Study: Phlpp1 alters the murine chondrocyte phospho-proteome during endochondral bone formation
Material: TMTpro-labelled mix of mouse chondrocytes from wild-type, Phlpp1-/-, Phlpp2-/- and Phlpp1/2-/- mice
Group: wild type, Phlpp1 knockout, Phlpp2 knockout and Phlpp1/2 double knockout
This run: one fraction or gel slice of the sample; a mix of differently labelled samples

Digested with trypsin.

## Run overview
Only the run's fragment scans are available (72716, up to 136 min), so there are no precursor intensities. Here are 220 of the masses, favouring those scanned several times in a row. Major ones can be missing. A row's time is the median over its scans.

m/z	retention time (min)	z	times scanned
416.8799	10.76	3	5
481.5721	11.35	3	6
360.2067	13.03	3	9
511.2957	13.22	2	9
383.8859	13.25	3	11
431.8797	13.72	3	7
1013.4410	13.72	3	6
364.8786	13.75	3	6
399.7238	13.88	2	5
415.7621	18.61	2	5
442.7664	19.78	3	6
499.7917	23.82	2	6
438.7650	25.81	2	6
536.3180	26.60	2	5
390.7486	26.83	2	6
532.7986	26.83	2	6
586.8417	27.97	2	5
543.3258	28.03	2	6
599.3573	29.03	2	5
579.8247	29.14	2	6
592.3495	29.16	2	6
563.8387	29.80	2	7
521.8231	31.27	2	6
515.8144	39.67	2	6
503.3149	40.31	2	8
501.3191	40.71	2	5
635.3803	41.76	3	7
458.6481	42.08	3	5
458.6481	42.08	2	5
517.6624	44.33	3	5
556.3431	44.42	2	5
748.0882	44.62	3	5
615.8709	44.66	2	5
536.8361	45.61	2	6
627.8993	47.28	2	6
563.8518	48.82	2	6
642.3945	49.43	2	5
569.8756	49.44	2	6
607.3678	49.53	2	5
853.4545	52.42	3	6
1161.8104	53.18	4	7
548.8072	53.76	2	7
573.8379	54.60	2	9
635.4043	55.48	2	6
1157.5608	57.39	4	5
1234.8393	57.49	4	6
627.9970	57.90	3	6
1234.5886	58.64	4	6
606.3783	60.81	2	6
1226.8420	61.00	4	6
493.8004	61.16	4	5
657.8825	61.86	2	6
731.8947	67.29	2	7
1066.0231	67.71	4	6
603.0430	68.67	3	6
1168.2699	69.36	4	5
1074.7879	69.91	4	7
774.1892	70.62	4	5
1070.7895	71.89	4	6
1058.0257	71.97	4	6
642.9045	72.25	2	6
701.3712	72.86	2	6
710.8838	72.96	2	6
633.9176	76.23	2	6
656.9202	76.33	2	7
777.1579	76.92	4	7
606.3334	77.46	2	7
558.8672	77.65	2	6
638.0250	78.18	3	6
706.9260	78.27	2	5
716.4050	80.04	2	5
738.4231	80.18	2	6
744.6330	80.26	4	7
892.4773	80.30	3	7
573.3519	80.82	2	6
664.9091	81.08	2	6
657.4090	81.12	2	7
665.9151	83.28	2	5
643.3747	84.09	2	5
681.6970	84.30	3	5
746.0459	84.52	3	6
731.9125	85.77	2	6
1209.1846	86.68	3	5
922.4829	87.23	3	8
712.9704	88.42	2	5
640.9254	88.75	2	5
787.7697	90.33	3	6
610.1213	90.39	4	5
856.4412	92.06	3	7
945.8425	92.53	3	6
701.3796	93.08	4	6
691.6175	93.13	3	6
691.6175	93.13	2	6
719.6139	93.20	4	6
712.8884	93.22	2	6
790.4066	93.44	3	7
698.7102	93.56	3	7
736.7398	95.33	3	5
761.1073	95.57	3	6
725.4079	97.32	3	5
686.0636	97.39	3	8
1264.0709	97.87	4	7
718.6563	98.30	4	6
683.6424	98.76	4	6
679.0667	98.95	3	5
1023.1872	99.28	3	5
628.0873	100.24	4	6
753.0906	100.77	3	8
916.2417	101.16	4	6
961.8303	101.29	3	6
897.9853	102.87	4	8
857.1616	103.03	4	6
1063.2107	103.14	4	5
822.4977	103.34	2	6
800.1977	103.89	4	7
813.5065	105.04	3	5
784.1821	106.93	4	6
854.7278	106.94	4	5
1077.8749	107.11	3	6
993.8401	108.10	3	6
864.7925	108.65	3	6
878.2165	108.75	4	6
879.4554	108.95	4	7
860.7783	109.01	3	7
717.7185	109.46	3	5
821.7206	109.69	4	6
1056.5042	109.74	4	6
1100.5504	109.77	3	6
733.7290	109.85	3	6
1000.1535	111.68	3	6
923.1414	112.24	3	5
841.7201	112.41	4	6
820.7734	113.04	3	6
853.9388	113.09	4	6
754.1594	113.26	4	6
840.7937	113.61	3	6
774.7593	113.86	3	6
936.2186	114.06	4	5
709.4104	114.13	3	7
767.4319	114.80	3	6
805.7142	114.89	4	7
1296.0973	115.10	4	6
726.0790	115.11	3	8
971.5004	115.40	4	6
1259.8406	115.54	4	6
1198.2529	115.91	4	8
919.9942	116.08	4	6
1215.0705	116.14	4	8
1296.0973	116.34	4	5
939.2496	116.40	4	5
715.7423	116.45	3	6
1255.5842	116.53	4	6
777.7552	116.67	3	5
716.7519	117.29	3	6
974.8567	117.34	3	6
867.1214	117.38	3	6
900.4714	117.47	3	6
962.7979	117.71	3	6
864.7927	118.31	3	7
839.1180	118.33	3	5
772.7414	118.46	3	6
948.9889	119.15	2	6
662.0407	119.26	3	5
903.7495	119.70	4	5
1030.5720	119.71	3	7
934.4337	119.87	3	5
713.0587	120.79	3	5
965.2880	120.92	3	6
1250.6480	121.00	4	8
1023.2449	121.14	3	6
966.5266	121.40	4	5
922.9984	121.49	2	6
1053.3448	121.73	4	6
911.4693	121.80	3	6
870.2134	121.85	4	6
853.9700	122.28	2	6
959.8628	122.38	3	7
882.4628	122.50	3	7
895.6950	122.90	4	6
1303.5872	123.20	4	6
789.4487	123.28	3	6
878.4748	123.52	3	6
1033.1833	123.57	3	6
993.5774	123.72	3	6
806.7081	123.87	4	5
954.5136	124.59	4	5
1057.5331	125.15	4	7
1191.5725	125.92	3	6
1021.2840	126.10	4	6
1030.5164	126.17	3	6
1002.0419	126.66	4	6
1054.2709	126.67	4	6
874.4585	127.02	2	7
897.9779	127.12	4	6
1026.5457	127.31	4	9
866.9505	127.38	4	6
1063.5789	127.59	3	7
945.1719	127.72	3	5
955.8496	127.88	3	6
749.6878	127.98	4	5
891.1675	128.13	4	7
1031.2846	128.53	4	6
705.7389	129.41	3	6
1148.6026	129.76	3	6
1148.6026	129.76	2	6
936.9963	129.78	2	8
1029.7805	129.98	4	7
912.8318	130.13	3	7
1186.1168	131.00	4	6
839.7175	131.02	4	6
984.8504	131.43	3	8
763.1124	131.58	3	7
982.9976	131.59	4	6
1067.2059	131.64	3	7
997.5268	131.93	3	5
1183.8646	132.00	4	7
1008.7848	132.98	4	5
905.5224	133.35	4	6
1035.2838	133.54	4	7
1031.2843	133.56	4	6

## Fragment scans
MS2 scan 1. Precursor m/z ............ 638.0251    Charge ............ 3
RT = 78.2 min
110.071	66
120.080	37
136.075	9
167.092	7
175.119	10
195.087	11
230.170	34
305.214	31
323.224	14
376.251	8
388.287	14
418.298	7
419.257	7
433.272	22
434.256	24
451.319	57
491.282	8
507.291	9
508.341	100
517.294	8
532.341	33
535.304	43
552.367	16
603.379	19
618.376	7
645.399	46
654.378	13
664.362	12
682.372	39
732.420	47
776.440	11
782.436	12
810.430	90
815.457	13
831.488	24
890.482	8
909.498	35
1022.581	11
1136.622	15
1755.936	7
Fragment ions: 451.32 is y1 | 508.34 is y2 | 645.40 is y3 | 776.44 is y4 | 890.48 is y5 | 434.26 is b1 | 535.30 is b2 | 682.37 is b3 | 810.43 is b4 | 909.50 is b5 | 1022.58 is b6 | 1136.62 is b7 | 517.29 is b2-H2O | 664.36 is b3-H2O | 654.38 is a3 | 782.44 is a4 | 167.09 is int. HG-CO | 195.09 is int. HG | 110.07 is imm H | 120.08 is imm F | 305.21 is cleaved tag
Call: [TMTpro]-ETFQVLNMHGK[TMTpro], confident, 99%
Protein: Transcription elongation factor SPT5 (Supt5h, O55201)

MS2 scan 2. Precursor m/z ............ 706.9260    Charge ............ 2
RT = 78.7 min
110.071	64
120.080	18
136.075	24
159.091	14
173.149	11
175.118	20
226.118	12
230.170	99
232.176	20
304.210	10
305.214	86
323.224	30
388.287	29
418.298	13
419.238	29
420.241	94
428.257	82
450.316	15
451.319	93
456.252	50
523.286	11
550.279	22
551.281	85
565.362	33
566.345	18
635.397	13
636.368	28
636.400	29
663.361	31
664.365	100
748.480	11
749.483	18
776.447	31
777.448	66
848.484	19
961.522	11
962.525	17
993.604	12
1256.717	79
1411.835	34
Fragment ions: 451.32 is y1 | 565.36 is y2 | 636.40 is y3 | 749.48 is y4 | 993.60 is y6 | 420.24 is b1 | 551.28 is b2 | 664.37 is b3 | 777.45 is b4 | 848.48 is b5 | 962.53 is b6 | 523.29 is a2 | 636.37 is a3 | 305.21 is cleaved tag
Call: [TMTpro]-DMLLANK[TMTpro], confident, 99%
Protein: Large ribosomal subunit protein uL10 (Rplp0, P14869)

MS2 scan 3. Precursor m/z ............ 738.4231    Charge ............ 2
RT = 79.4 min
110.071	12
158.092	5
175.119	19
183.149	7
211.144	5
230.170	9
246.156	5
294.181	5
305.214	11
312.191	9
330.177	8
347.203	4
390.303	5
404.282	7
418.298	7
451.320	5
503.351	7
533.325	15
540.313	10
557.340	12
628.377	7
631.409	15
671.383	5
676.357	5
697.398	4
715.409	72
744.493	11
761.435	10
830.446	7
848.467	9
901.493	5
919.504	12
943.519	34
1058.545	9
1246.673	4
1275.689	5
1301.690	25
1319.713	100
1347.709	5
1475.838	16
Fragment ions: 175.12 is y1 | 246.16 is y2 | 347.20 is y3 | 557.34 is y5 | 628.38 is y6 | 715.41 is y7 | 943.52 is y9 | 1058.55 is y10 | 418.30 is b1 | 533.33 is b2 | 761.44 is b4 | 848.47 is b5 | 919.50 is b6 | 158.09 is y1-NH3 | 330.18 is y3-NH3 | 540.31 is y5-NH3 | 697.40 is y7-H2O | 901.49 is b6-H2O | 390.30 is a1 | 1475.84 is precursor | 183.15 is int. PI-CO | 211.14 is int. PI | 294.18 is int. PIT-H2O | 312.19 is int. PIT | 305.21 is cleaved tag
Call: [TMTpro]-LDIDSAPITAR, confident, 99%
Protein: Pyruvate kinase PKM (Pkm, P52480)

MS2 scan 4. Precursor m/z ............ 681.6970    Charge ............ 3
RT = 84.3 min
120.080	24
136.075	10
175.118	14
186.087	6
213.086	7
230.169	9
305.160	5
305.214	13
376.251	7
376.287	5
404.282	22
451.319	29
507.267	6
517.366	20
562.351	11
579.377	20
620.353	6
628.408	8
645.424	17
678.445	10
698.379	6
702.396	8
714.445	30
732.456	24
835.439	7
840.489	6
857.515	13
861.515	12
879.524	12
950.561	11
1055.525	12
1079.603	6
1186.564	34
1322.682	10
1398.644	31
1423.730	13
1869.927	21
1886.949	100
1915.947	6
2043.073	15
Fragment ions: 175.12 is y1 | 507.27 is y4 | 620.35 is y5 | 835.44 is y7 | 1055.53 is y9 | 1186.56 is y10 | 1398.64 is y12 | 376.25 is b1 | 857.52 is b5 | 1322.68 is b9 | 1423.73 is b10 | 305.16 is y2-NH3 | 628.41 is b3-NH3 | 840.49 is b5-NH3 | 2043.07 is precursor | 120.08 is imm F | 136.08 is imm Y | 305.21 is cleaved tag
Call: [TMTpro]-ALRPDMGYNTLANFR, confident, 99%
Protein: Serine/threonine-protein kinase Nek7 (Nek7, Q9ES74)

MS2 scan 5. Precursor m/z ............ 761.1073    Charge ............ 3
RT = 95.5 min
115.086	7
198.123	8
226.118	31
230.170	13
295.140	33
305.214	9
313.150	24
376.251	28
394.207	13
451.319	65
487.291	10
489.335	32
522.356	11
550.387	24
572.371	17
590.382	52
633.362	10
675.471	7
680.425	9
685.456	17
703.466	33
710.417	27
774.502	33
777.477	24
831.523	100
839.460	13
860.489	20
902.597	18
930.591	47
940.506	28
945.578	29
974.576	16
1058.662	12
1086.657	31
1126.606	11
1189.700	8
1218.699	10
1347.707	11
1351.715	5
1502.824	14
Fragment ions: 451.32 is y1 | 550.39 is y2 | 710.42 is y3 | 839.46 is y4 | 940.51 is y5 | 1126.61 is y7 | 1351.72 is y9 | 376.25 is b1 | 489.34 is b2 | 590.38 is b3 | 703.47 is b4 | 774.50 is b5 | 831.52 is b6 | 930.59 is b7 | 572.37 is b3-H2O | 685.46 is b4-H2O | 675.47 is a4 | 902.60 is a7 | 198.12 is int. PQ-CO | 226.12 is int. PQ | 295.14 is int. PQS-H2O | 313.15 is int. PQS | 305.21 is cleaved tag
Call: [TMTpro]-AITIAGVPQSVTEC[Carbamidomethyl]VK[TMTpro], confident, 99%
Protein: Poly(rC)-binding protein 1 (Pcbp1, P60335)

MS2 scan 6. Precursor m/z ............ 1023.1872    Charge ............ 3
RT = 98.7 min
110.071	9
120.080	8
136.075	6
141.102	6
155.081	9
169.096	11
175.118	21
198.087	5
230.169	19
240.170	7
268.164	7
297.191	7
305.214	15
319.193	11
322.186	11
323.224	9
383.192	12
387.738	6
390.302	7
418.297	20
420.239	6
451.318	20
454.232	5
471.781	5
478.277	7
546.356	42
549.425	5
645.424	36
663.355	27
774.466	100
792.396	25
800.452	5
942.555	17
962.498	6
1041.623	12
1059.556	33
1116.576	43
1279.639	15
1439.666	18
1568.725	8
Fragment ions: 175.12 is y1 | 322.19 is y2 | 478.28 is y4 | 663.36 is y6 | 792.40 is y7 | 962.50 is y9 | 1059.56 is y10 | 1116.58 is y11 | 1279.64 is y12 | 1439.67 is y13 | 418.30 is b1 | 546.36 is b2 | 645.42 is b3 | 774.47 is b4 | 942.56 is b6 | 1041.62 is b7 | 390.30 is a1 | 141.10 is int. PA-CO | 155.08 is int. GP | 169.10 is int. PA | 268.16 is int. PAV | 383.19 is int. PAVD | 454.23 is int. QVEP | 120.08 is imm F | 136.08 is imm Y | 305.21 is cleaved tag
Call: [TMTpro]-LQVEPAVDTSGVQC[Carbamidomethyl]YGPGIEGQGVFR, confident, 99%
Protein: Filamin-A (Flna, Q8BTM8)

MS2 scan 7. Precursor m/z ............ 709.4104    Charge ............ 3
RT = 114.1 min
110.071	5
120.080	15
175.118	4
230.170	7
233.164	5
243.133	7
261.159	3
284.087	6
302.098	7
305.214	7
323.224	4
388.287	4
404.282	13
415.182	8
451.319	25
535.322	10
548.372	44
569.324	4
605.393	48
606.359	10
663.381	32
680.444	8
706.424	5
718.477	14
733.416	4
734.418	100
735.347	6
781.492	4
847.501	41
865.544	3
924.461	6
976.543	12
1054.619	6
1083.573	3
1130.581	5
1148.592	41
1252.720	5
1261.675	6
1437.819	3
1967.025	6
Fragment ions: 451.32 is y1 | 548.37 is y2 | 605.39 is y3 | 718.48 is y4 | 865.54 is y5 | 404.28 is b1 | 535.32 is b2 | 606.36 is b3 | 663.38 is b4 | 734.42 is b5 | 847.50 is b6 | 976.54 is b7 | 1148.59 is b9 | 1261.68 is b10 | 1130.58 is b9-H2O | 706.42 is a5 | 233.16 is int. LF-CO | 243.13 is int. LE | 261.16 is int. LF | 284.09 is int. EGD-H2O | 302.10 is int. EGD | 415.18 is int. LEGD | 120.08 is imm F | 305.21 is cleaved tag
Call: [TMTpro]-VMAGALEGDLFIGPK[TMTpro], possible, 60% / [TMTpro]-VMAGALEGDIFIGPK[TMTpro], possible, 40%
Protein: Beta-centractin (Actr1b, Q8R5C5) (or a close relative)

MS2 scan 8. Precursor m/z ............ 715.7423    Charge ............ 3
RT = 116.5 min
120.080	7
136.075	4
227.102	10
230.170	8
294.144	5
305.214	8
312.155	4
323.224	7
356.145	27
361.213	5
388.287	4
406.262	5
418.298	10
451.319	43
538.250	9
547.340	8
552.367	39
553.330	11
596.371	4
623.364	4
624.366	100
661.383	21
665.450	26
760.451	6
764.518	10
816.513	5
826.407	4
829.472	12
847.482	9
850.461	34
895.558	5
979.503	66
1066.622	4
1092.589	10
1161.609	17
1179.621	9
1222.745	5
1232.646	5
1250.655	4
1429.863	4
Fragment ions: 451.32 is y1 | 552.37 is y2 | 665.45 is y3 | 764.52 is y4 | 895.56 is y5 | 406.26 is b1 | 553.33 is b2 | 624.37 is b3 | 850.46 is b5 | 979.50 is b6 | 1092.59 is b7 | 1179.62 is b8 | 1250.66 is b9 | 1161.61 is b8-H2O | 1232.65 is b9-H2O | 596.37 is a3 | 227.10 is int. PE | 356.15 is int. PEE | 120.08 is imm F | 305.21 is cleaved tag
Call: [TMTpro]-TFAPEEISAMVLTK[TMTpro], confident, 99%
Protein: Endoplasmic reticulum chaperone BiP (Hspa5, P20029)

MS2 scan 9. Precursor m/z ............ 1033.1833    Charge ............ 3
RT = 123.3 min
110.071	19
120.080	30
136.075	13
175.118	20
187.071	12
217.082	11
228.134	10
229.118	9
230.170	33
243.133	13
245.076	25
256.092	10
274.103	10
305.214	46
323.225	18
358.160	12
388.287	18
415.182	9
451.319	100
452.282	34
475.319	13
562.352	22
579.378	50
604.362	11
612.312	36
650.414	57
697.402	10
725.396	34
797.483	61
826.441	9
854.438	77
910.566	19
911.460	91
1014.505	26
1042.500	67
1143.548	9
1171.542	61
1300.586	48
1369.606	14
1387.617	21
Fragment ions: 451.32 is y1 | 579.38 is y2 | 650.41 is y3 | 797.48 is y4 | 910.57 is y5 | 452.28 is b1 | 612.31 is b2 | 725.40 is b3 | 854.44 is b4 | 911.46 is b5 | 1042.50 is b6 | 1171.54 is b7 | 1300.59 is b8 | 1387.62 is b9 | 562.35 is y2-NH3 | 1369.61 is b9-H2O | 697.40 is a3 | 826.44 is a4 | 1014.51 is a6 | 1143.55 is a7 | 187.07 is int. EG | 217.08 is int. ES | 229.12 is int. LD | 243.13 is int. LE | 245.08 is int. DE | 256.09 is int. ESG-H2O | 274.10 is int. ESG | 358.16 is int. LDE | 415.18 is int. EGLD | 120.08 is imm F | 305.21 is cleaved tag
Call: [TMTpro]-FC[Carbamidomethyl]LEGMEESGSEGLDELIFAQK[TMTpro], confident, 99%
Protein: Cytosolic non-specific dipeptidase (Cndp2, Q9D1A2)

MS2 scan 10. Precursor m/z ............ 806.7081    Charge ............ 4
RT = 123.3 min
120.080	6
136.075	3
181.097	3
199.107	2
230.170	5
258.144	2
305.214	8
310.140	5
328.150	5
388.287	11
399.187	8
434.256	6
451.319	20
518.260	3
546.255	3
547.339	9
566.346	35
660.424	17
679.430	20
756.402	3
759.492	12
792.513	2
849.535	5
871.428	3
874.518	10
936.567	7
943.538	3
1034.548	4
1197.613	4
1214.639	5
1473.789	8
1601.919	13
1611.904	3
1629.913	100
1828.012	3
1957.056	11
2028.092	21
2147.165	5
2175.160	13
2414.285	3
Fragment ions: 451.32 is y1 | 566.35 is y2 | 679.43 is y3 | 792.51 is y4 | 849.54 is y5 | 936.57 is y6 | 434.26 is b1 | 547.34 is b2 | 660.42 is b3 | 759.49 is b4 | 874.52 is b5 | 1034.55 is b6 | 1197.61 is b7 | 1629.91 is b8 | 1828.01 is b10 | 1957.06 is b11 | 2028.09 is b12 | 2175.16 is b13 | 1611.90 is b8-H2O | 2414.29 is b16-H2O | 1601.92 is a8 | 2147.17 is a13 | 181.10 is int. PT-H2O | 199.11 is int. PT | 258.14 is int. ISG | 310.14 is int. PTE-H2O | 328.15 is int. PTE | 399.19 is int. PTEA | 546.26 is int. PTEAF | 756.40 is int. C[Carbamidomethyl]YK[TMTpro] | 871.43 is int. DC[Carbamidomethyl]YK[TMTpro] | 120.08 is imm F | 136.08 is imm Y | 305.21 is cleaved tag
Call: [TMTpro]-ELLVDC[Carbamidomethyl]YK[TMTpro]PTEAFISGLLDK[TMTpro], confident, 99%
Protein: Protein phosphatase 1 regulatory subunit 14B (Ppp1r14b, Q62084)

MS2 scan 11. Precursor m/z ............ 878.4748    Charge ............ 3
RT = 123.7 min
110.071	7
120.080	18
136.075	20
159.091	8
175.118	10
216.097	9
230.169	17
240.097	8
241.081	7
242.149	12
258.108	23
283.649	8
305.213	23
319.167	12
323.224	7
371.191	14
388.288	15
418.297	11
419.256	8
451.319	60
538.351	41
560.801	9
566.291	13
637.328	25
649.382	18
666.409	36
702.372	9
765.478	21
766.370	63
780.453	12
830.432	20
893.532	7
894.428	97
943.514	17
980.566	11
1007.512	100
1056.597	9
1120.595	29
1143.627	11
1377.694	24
Fragment ions: 451.32 is y1 | 538.35 is y2 | 666.41 is y3 | 765.48 is y4 | 893.53 is y5 | 980.57 is y6 | 1143.63 is y7 | 419.26 is b1 | 566.29 is b2 | 637.33 is b3 | 766.37 is b4 | 894.43 is b5 | 1007.51 is b6 | 1120.60 is b7 | 1377.69 is b9 | 649.38 is y3-NH3 | 702.37 is b4-CH4SO | 830.43 is b5-CH4SO | 943.51 is b6-CH4SO | 1056.60 is b7-CH4SO | 216.10 is int. SQ | 240.10 is int. EQ-H2O | 242.15 is int. QI | 258.11 is int. EQ | 371.19 is int. EQI | 136.08 is imm Y | 305.21 is cleaved tag
Call: [TMTpro]-NM[Oxidation]AEQIIQEIYSQVQSK[TMTpro], confident, 99%
Protein: Transketolase (Tkt, P40142)

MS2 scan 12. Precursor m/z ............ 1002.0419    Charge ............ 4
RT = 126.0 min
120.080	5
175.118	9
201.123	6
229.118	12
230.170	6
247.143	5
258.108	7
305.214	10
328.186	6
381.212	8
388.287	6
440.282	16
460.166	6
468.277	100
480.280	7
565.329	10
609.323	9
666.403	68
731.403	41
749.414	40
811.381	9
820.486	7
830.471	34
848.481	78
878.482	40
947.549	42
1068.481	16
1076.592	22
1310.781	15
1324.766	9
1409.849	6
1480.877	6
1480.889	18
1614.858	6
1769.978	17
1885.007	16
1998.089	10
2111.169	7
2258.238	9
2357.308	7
Fragment ions: 175.12 is y1 | 666.40 is y6 | 878.48 is y8 | 1310.78 is y9 | 1409.85 is y10 | 1480.89 is y11 | 1769.98 is y14 | 1885.01 is y15 | 1998.09 is y16 | 2111.17 is y17 | 2258.24 is y18 | 2357.31 is y19 | 468.28 is b1 | 565.33 is b2 | 749.41 is b4 | 848.48 is b5 | 947.55 is b6 | 1076.59 is b7 | 731.40 is b4-H2O | 830.47 is b5-H2O | 440.28 is a1 | 820.49 is a5 | 201.12 is int. VE-CO | 229.12 is int. VE | 247.14 is int. VF | 258.11 is int. DAA | 328.19 is int. VVE | 381.21 is int. PPSV | 480.28 is int. PPSVV | 609.32 is int. PPSVVE | 120.08 is imm F | 305.21 is cleaved tag
Call: [TMTpro]-YPPSVVESDAADIVFLIDSSDAVK[TMTpro]PDGIAHIR, confident, 99%
Protein: Collagen alpha-3(VI) chain (Col6a3, E9PWQ3)

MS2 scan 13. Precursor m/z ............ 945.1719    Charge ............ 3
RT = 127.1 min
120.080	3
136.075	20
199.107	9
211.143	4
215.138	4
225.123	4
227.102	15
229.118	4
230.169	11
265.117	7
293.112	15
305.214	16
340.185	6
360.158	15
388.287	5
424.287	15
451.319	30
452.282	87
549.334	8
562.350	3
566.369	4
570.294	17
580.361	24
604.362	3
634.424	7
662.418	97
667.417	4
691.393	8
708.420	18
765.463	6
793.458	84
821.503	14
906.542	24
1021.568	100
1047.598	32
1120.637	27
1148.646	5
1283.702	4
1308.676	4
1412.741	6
Fragment ions: 451.32 is y1 | 580.36 is y2 | 708.42 is y3 | 821.50 is y4 | 1047.60 is y6 | 1148.65 is y7 | 1308.68 is y8 | 452.28 is b1 | 549.33 is b2 | 662.42 is b3 | 793.46 is b4 | 906.54 is b5 | 1021.57 is b6 | 1120.64 is b7 | 1283.70 is b8 | 1412.74 is b9 | 562.35 is y2-H2O | 691.39 is y3-NH3 | 424.29 is a1 | 634.42 is a3 | 765.46 is a4 | 199.11 is int. TP | 211.14 is int. PL | 227.10 is int. PE | 229.12 is int. LD | 265.12 is int. YE-CO | 293.11 is int. YE | 340.19 is int. PEL | 360.16 is int. MLD | 570.29 is int. PLMLD | 120.08 is imm F | 136.08 is imm Y | 305.21 is cleaved tag
Call: [TMTpro]-FPLMLDVYELC[Carbamidomethyl]TPELQEK[TMTpro], confident, 99%
Protein: Ubiquitin carboxyl-terminal hydrolase 14 (Usp14, Q9JMA1)

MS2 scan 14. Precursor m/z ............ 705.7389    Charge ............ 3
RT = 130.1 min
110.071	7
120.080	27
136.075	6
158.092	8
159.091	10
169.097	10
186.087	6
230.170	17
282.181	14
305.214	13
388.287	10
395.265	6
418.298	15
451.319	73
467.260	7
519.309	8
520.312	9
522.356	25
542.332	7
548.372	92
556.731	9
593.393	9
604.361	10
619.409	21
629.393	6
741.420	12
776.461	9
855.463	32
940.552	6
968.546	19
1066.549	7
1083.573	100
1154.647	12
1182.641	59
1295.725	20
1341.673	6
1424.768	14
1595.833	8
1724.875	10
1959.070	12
Fragment ions: 451.32 is y1 | 548.37 is y2 | 619.41 is y3 | 186.09 is b2 | 467.26 is b5 | 1066.55 is b10-H2O | 158.09 is a2 | 282.18 is int. PAI | 395.27 is int. PAII | 542.33 is int. PAIIF | 120.08 is imm F | 305.21 is cleaved tag
Call: NAPAIIFIDELDAIAPK[TMTpro], probable, 90%
Protein: Transitional endoplasmic reticulum ATPase (Vcp, Q01853)

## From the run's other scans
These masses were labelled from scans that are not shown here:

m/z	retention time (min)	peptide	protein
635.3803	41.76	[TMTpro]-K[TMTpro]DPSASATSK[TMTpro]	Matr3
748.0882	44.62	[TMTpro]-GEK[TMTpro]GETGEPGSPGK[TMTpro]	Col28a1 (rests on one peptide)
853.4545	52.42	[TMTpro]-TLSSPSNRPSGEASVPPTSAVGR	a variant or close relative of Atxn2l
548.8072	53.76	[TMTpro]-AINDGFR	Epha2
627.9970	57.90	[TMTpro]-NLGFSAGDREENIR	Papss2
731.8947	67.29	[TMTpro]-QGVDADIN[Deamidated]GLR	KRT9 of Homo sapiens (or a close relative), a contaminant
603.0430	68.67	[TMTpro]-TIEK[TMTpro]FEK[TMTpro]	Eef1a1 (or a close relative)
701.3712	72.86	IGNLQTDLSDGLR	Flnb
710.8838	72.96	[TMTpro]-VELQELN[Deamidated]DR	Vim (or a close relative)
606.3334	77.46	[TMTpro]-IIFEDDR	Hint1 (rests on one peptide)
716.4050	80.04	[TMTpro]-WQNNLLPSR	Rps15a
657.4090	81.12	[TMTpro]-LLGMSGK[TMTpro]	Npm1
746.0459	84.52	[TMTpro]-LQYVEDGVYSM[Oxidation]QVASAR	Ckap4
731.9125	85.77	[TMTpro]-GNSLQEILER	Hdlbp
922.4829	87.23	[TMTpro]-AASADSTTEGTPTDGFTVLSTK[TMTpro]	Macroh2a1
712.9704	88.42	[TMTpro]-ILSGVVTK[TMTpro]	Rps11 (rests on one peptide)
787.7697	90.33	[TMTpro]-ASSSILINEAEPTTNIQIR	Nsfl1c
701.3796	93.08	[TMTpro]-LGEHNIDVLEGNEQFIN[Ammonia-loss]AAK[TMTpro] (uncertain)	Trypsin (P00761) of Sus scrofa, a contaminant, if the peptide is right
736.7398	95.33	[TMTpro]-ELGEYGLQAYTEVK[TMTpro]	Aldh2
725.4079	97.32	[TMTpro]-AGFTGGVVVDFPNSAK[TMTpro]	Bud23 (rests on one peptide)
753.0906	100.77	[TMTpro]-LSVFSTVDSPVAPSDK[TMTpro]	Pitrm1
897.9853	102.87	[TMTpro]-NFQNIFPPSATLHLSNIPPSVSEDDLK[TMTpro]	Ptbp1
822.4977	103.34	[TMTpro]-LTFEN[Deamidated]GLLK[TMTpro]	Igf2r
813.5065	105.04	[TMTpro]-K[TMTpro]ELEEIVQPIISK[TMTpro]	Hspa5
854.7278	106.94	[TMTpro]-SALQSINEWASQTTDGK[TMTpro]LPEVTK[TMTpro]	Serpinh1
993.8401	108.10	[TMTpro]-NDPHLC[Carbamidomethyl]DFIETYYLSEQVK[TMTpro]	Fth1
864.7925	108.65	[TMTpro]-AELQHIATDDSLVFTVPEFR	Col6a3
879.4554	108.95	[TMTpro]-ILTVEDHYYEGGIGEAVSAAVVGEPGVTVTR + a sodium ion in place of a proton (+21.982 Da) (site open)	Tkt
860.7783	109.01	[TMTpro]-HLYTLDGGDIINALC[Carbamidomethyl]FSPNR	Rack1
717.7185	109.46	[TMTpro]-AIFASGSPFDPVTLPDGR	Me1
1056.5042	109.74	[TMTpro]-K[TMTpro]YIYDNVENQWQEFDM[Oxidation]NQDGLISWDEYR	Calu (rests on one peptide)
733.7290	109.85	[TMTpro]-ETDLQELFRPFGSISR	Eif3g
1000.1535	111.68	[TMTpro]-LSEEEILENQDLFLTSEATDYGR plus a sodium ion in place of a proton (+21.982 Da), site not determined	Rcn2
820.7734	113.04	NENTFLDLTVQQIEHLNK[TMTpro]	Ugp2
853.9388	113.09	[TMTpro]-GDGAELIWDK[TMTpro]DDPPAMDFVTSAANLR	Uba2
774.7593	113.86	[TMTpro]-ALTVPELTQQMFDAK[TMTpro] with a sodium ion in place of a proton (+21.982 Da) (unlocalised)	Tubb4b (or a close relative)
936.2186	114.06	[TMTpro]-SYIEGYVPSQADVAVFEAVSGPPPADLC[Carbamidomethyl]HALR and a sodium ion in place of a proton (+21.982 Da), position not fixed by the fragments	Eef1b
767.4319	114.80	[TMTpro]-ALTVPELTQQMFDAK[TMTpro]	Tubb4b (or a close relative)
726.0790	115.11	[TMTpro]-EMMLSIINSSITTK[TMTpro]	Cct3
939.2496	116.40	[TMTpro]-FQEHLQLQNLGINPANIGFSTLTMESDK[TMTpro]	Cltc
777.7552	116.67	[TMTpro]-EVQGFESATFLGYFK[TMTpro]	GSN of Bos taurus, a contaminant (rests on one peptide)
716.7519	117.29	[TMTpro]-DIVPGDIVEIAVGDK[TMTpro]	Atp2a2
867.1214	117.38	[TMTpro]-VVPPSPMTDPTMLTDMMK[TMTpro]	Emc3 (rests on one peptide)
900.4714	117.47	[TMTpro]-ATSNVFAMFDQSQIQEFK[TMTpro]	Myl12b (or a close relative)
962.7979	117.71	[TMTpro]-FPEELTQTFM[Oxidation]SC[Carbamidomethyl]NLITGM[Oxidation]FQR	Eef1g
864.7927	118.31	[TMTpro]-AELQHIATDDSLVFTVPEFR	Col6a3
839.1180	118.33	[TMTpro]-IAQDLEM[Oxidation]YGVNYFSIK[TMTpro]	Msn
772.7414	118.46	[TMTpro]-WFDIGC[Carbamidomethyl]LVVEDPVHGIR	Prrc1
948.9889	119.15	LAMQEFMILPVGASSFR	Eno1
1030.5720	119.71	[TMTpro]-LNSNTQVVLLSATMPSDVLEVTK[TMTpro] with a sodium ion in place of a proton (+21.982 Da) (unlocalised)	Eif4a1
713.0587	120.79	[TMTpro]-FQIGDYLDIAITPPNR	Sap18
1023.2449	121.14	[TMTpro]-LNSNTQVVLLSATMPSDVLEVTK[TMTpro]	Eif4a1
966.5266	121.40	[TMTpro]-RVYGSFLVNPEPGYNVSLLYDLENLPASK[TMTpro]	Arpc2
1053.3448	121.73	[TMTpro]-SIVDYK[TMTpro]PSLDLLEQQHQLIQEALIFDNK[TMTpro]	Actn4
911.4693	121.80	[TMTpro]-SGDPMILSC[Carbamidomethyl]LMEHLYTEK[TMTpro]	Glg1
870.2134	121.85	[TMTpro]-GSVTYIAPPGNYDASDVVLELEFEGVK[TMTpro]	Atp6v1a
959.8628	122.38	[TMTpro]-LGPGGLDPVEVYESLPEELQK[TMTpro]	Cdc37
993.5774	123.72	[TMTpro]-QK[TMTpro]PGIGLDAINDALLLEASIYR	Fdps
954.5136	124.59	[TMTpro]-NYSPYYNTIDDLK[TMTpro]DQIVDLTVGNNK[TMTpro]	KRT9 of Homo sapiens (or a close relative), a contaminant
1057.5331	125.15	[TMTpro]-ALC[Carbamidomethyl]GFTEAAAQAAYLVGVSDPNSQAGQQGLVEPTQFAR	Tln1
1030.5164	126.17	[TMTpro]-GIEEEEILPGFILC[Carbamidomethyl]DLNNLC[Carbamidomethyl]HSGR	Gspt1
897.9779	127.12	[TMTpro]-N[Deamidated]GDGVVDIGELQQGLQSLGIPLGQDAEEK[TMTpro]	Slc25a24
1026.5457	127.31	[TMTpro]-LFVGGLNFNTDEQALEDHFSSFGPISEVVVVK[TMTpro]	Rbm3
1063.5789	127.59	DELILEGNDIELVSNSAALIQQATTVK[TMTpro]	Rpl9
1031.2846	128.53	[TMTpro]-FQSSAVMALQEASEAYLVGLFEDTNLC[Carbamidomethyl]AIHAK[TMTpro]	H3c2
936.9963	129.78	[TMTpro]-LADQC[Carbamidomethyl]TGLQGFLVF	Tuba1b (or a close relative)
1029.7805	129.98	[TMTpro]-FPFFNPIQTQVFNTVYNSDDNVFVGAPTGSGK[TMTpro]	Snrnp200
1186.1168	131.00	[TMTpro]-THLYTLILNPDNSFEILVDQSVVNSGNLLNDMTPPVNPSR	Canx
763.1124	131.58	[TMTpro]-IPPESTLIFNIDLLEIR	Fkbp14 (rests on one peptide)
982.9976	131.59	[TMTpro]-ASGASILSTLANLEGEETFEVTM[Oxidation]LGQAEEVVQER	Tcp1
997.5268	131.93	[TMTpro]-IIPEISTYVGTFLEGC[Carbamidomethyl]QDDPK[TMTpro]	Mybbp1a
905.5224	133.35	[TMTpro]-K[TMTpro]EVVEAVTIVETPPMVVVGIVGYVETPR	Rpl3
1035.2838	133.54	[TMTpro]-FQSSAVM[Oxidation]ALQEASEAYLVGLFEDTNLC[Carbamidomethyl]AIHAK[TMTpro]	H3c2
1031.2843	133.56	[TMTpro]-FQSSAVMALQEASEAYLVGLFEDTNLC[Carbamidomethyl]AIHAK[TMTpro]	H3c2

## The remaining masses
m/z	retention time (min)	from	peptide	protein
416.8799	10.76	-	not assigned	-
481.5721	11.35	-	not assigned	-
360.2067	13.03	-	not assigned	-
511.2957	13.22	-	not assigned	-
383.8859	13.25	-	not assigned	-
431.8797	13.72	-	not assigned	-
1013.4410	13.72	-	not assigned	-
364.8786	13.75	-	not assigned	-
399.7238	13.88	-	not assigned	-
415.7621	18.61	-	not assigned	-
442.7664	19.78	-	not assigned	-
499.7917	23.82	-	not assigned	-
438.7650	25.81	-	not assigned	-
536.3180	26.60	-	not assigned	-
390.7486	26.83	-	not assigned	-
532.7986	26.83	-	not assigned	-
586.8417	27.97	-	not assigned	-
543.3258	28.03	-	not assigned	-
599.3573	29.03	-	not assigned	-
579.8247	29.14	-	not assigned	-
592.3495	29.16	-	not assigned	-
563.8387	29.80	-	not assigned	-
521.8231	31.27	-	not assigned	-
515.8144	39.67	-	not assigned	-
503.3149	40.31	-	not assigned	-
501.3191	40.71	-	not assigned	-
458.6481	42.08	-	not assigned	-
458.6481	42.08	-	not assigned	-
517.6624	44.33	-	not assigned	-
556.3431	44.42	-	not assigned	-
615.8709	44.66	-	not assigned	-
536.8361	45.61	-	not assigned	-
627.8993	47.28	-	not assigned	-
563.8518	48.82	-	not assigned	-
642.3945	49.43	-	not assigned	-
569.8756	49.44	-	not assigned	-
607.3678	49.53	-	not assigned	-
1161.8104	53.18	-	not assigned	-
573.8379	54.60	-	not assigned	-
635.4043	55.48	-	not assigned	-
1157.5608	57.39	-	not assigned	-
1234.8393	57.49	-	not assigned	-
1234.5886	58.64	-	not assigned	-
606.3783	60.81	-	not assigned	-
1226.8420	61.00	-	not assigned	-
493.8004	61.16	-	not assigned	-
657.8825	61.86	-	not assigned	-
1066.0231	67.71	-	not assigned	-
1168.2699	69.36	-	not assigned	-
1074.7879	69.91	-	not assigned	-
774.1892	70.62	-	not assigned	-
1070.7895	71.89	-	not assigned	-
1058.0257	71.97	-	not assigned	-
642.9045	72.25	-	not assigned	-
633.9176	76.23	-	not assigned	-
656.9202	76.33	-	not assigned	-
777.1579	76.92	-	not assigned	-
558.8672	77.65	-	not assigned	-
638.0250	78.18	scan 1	[TMTpro]-ETFQVLNMHGK[TMTpro]	Supt5h
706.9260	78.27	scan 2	[TMTpro]-DMLLANK[TMTpro]	Rplp0
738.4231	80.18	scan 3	[TMTpro]-LDIDSAPITAR	Pkm
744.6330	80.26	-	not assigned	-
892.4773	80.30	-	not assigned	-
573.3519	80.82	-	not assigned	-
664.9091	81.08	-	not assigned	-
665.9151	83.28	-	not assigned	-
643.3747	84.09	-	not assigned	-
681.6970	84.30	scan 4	[TMTpro]-ALRPDMGYNTLANFR	Nek7
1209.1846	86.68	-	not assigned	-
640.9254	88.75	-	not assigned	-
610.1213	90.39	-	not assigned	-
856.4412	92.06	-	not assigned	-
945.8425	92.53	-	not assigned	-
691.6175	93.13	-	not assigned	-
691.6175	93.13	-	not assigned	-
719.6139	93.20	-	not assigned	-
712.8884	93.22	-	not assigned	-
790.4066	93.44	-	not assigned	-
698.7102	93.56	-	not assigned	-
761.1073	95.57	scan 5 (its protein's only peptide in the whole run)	[TMTpro]-AITIAGVPQSVTEC[Carbamidomethyl]VK[TMTpro]	Pcbp1 (rests on one peptide)
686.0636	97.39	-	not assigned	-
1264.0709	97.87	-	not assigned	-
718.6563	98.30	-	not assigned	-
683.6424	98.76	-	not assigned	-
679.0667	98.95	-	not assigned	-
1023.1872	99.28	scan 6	[TMTpro]-LQVEPAVDTSGVQC[Carbamidomethyl]YGPGIEGQGVFR	Flna
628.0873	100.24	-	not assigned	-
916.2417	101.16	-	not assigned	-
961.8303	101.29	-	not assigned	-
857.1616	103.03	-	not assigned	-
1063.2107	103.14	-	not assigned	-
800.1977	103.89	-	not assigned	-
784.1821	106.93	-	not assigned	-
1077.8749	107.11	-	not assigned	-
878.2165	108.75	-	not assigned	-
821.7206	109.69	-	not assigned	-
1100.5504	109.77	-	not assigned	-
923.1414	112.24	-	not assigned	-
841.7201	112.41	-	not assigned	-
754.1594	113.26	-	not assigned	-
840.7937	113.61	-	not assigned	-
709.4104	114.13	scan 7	[TMTpro]-VMAGALEGDLFIGPK[TMTpro] (I or L uncertain)	Actr1b (or a close relative)
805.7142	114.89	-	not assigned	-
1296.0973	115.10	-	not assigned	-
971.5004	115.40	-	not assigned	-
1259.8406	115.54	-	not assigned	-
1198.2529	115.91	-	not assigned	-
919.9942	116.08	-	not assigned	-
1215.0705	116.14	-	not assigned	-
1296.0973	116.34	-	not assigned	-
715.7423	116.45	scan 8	[TMTpro]-TFAPEEISAMVLTK[TMTpro]	Hspa5
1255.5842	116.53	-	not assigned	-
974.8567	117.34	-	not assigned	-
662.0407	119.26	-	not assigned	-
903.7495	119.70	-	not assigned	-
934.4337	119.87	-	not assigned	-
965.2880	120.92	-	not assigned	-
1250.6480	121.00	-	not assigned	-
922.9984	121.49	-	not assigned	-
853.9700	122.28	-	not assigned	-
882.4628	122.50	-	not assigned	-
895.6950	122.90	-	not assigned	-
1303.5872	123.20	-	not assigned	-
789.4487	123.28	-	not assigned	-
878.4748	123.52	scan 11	[TMTpro]-NM[Oxidation]AEQIIQEIYSQVQSK[TMTpro]	Tkt
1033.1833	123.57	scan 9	[TMTpro]-FC[Carbamidomethyl]LEGMEESGSEGLDELIFAQK[TMTpro]	Cndp2
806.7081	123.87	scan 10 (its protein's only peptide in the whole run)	[TMTpro]-ELLVDC[Carbamidomethyl]YK[TMTpro]PTEAFISGLLDK[TMTpro]	Ppp1r14b (rests on one peptide)
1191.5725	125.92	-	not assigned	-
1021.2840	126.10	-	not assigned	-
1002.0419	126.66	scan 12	[TMTpro]-YPPSVVESDAADIVFLIDSSDAVK[TMTpro]PDGIAHIR	Col6a3
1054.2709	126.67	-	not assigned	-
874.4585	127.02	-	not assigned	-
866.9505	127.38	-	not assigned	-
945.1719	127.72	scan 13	[TMTpro]-FPLMLDVYELC[Carbamidomethyl]TPELQEK[TMTpro]	Usp14
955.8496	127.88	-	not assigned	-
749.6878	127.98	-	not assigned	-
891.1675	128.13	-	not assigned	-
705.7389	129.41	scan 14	NAPAIIFIDELDAIAPK[TMTpro]	Vcp
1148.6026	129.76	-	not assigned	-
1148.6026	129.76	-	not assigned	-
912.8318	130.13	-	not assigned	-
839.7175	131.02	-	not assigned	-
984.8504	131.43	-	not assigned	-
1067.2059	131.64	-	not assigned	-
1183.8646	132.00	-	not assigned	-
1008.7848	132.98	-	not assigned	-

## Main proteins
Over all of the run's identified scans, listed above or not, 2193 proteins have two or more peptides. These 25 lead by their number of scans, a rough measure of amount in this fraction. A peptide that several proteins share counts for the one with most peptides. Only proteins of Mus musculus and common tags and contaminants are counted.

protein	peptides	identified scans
Trypsin (P00761, Sus scrofa), a common contaminant	11	190
AHNAK nucleoprotein (Ahnak, E9Q616)	60	153
Collagen alpha-1(II) chain (Col2a1, P28481)	49	151
Pyruvate kinase PKM (Pkm, P52480)	23	148
Vimentin (Vim, P20152)	30	114
Collagen alpha-3(VI) chain (Col6a3, E9PWQ3)	46	108
Plectin (Plec, Q9QXS1)	55	104
Alpha-enolase (Eno1, P17182)	23	100
Filamin-B (Flnb, Q80X90)	36	99
Ribosome-binding protein 1 (Rrbp1, Q99PL5)	45	96
ATP synthase F(1) complex subunit alpha, mitochondrial (Atp5f1a, Q03265)	19	82
Elongation factor 2 (Eef2, P58252)	29	81
Glyceraldehyde-3-phosphate dehydrogenase (Gapdh, P16858)	21	81
Clathrin heavy chain 1 (Cltc, Q68FD5)	29	79
Fibronectin (Fn1, P11276)	36	77
Actin, cytoplasmic 2 (Actg1, P63260) (or a close relative)	21	76
Ras GTPase-activating-like protein IQGAP1 (Iqgap1, Q9JKF1)	24	72
Elongation factor 1-alpha 1 (Eef1a1, P10126)	21	72
Endoplasmic reticulum chaperone BiP (Hspa5, P20029)	19	71
60 kDa heat shock protein, mitochondrial (Hspd1, P63038)	19	69
Albumin (ALB, P02769, Bos taurus), a common contaminant	25	68
Transketolase (Tkt, P40142)	10	67
Talin-1 (Tln1, P26039)	28	66
Protein disulfide-isomerase (P4hb, P09103)	21	65
Myosin-9 (Myh9, Q8VDD5)	31	64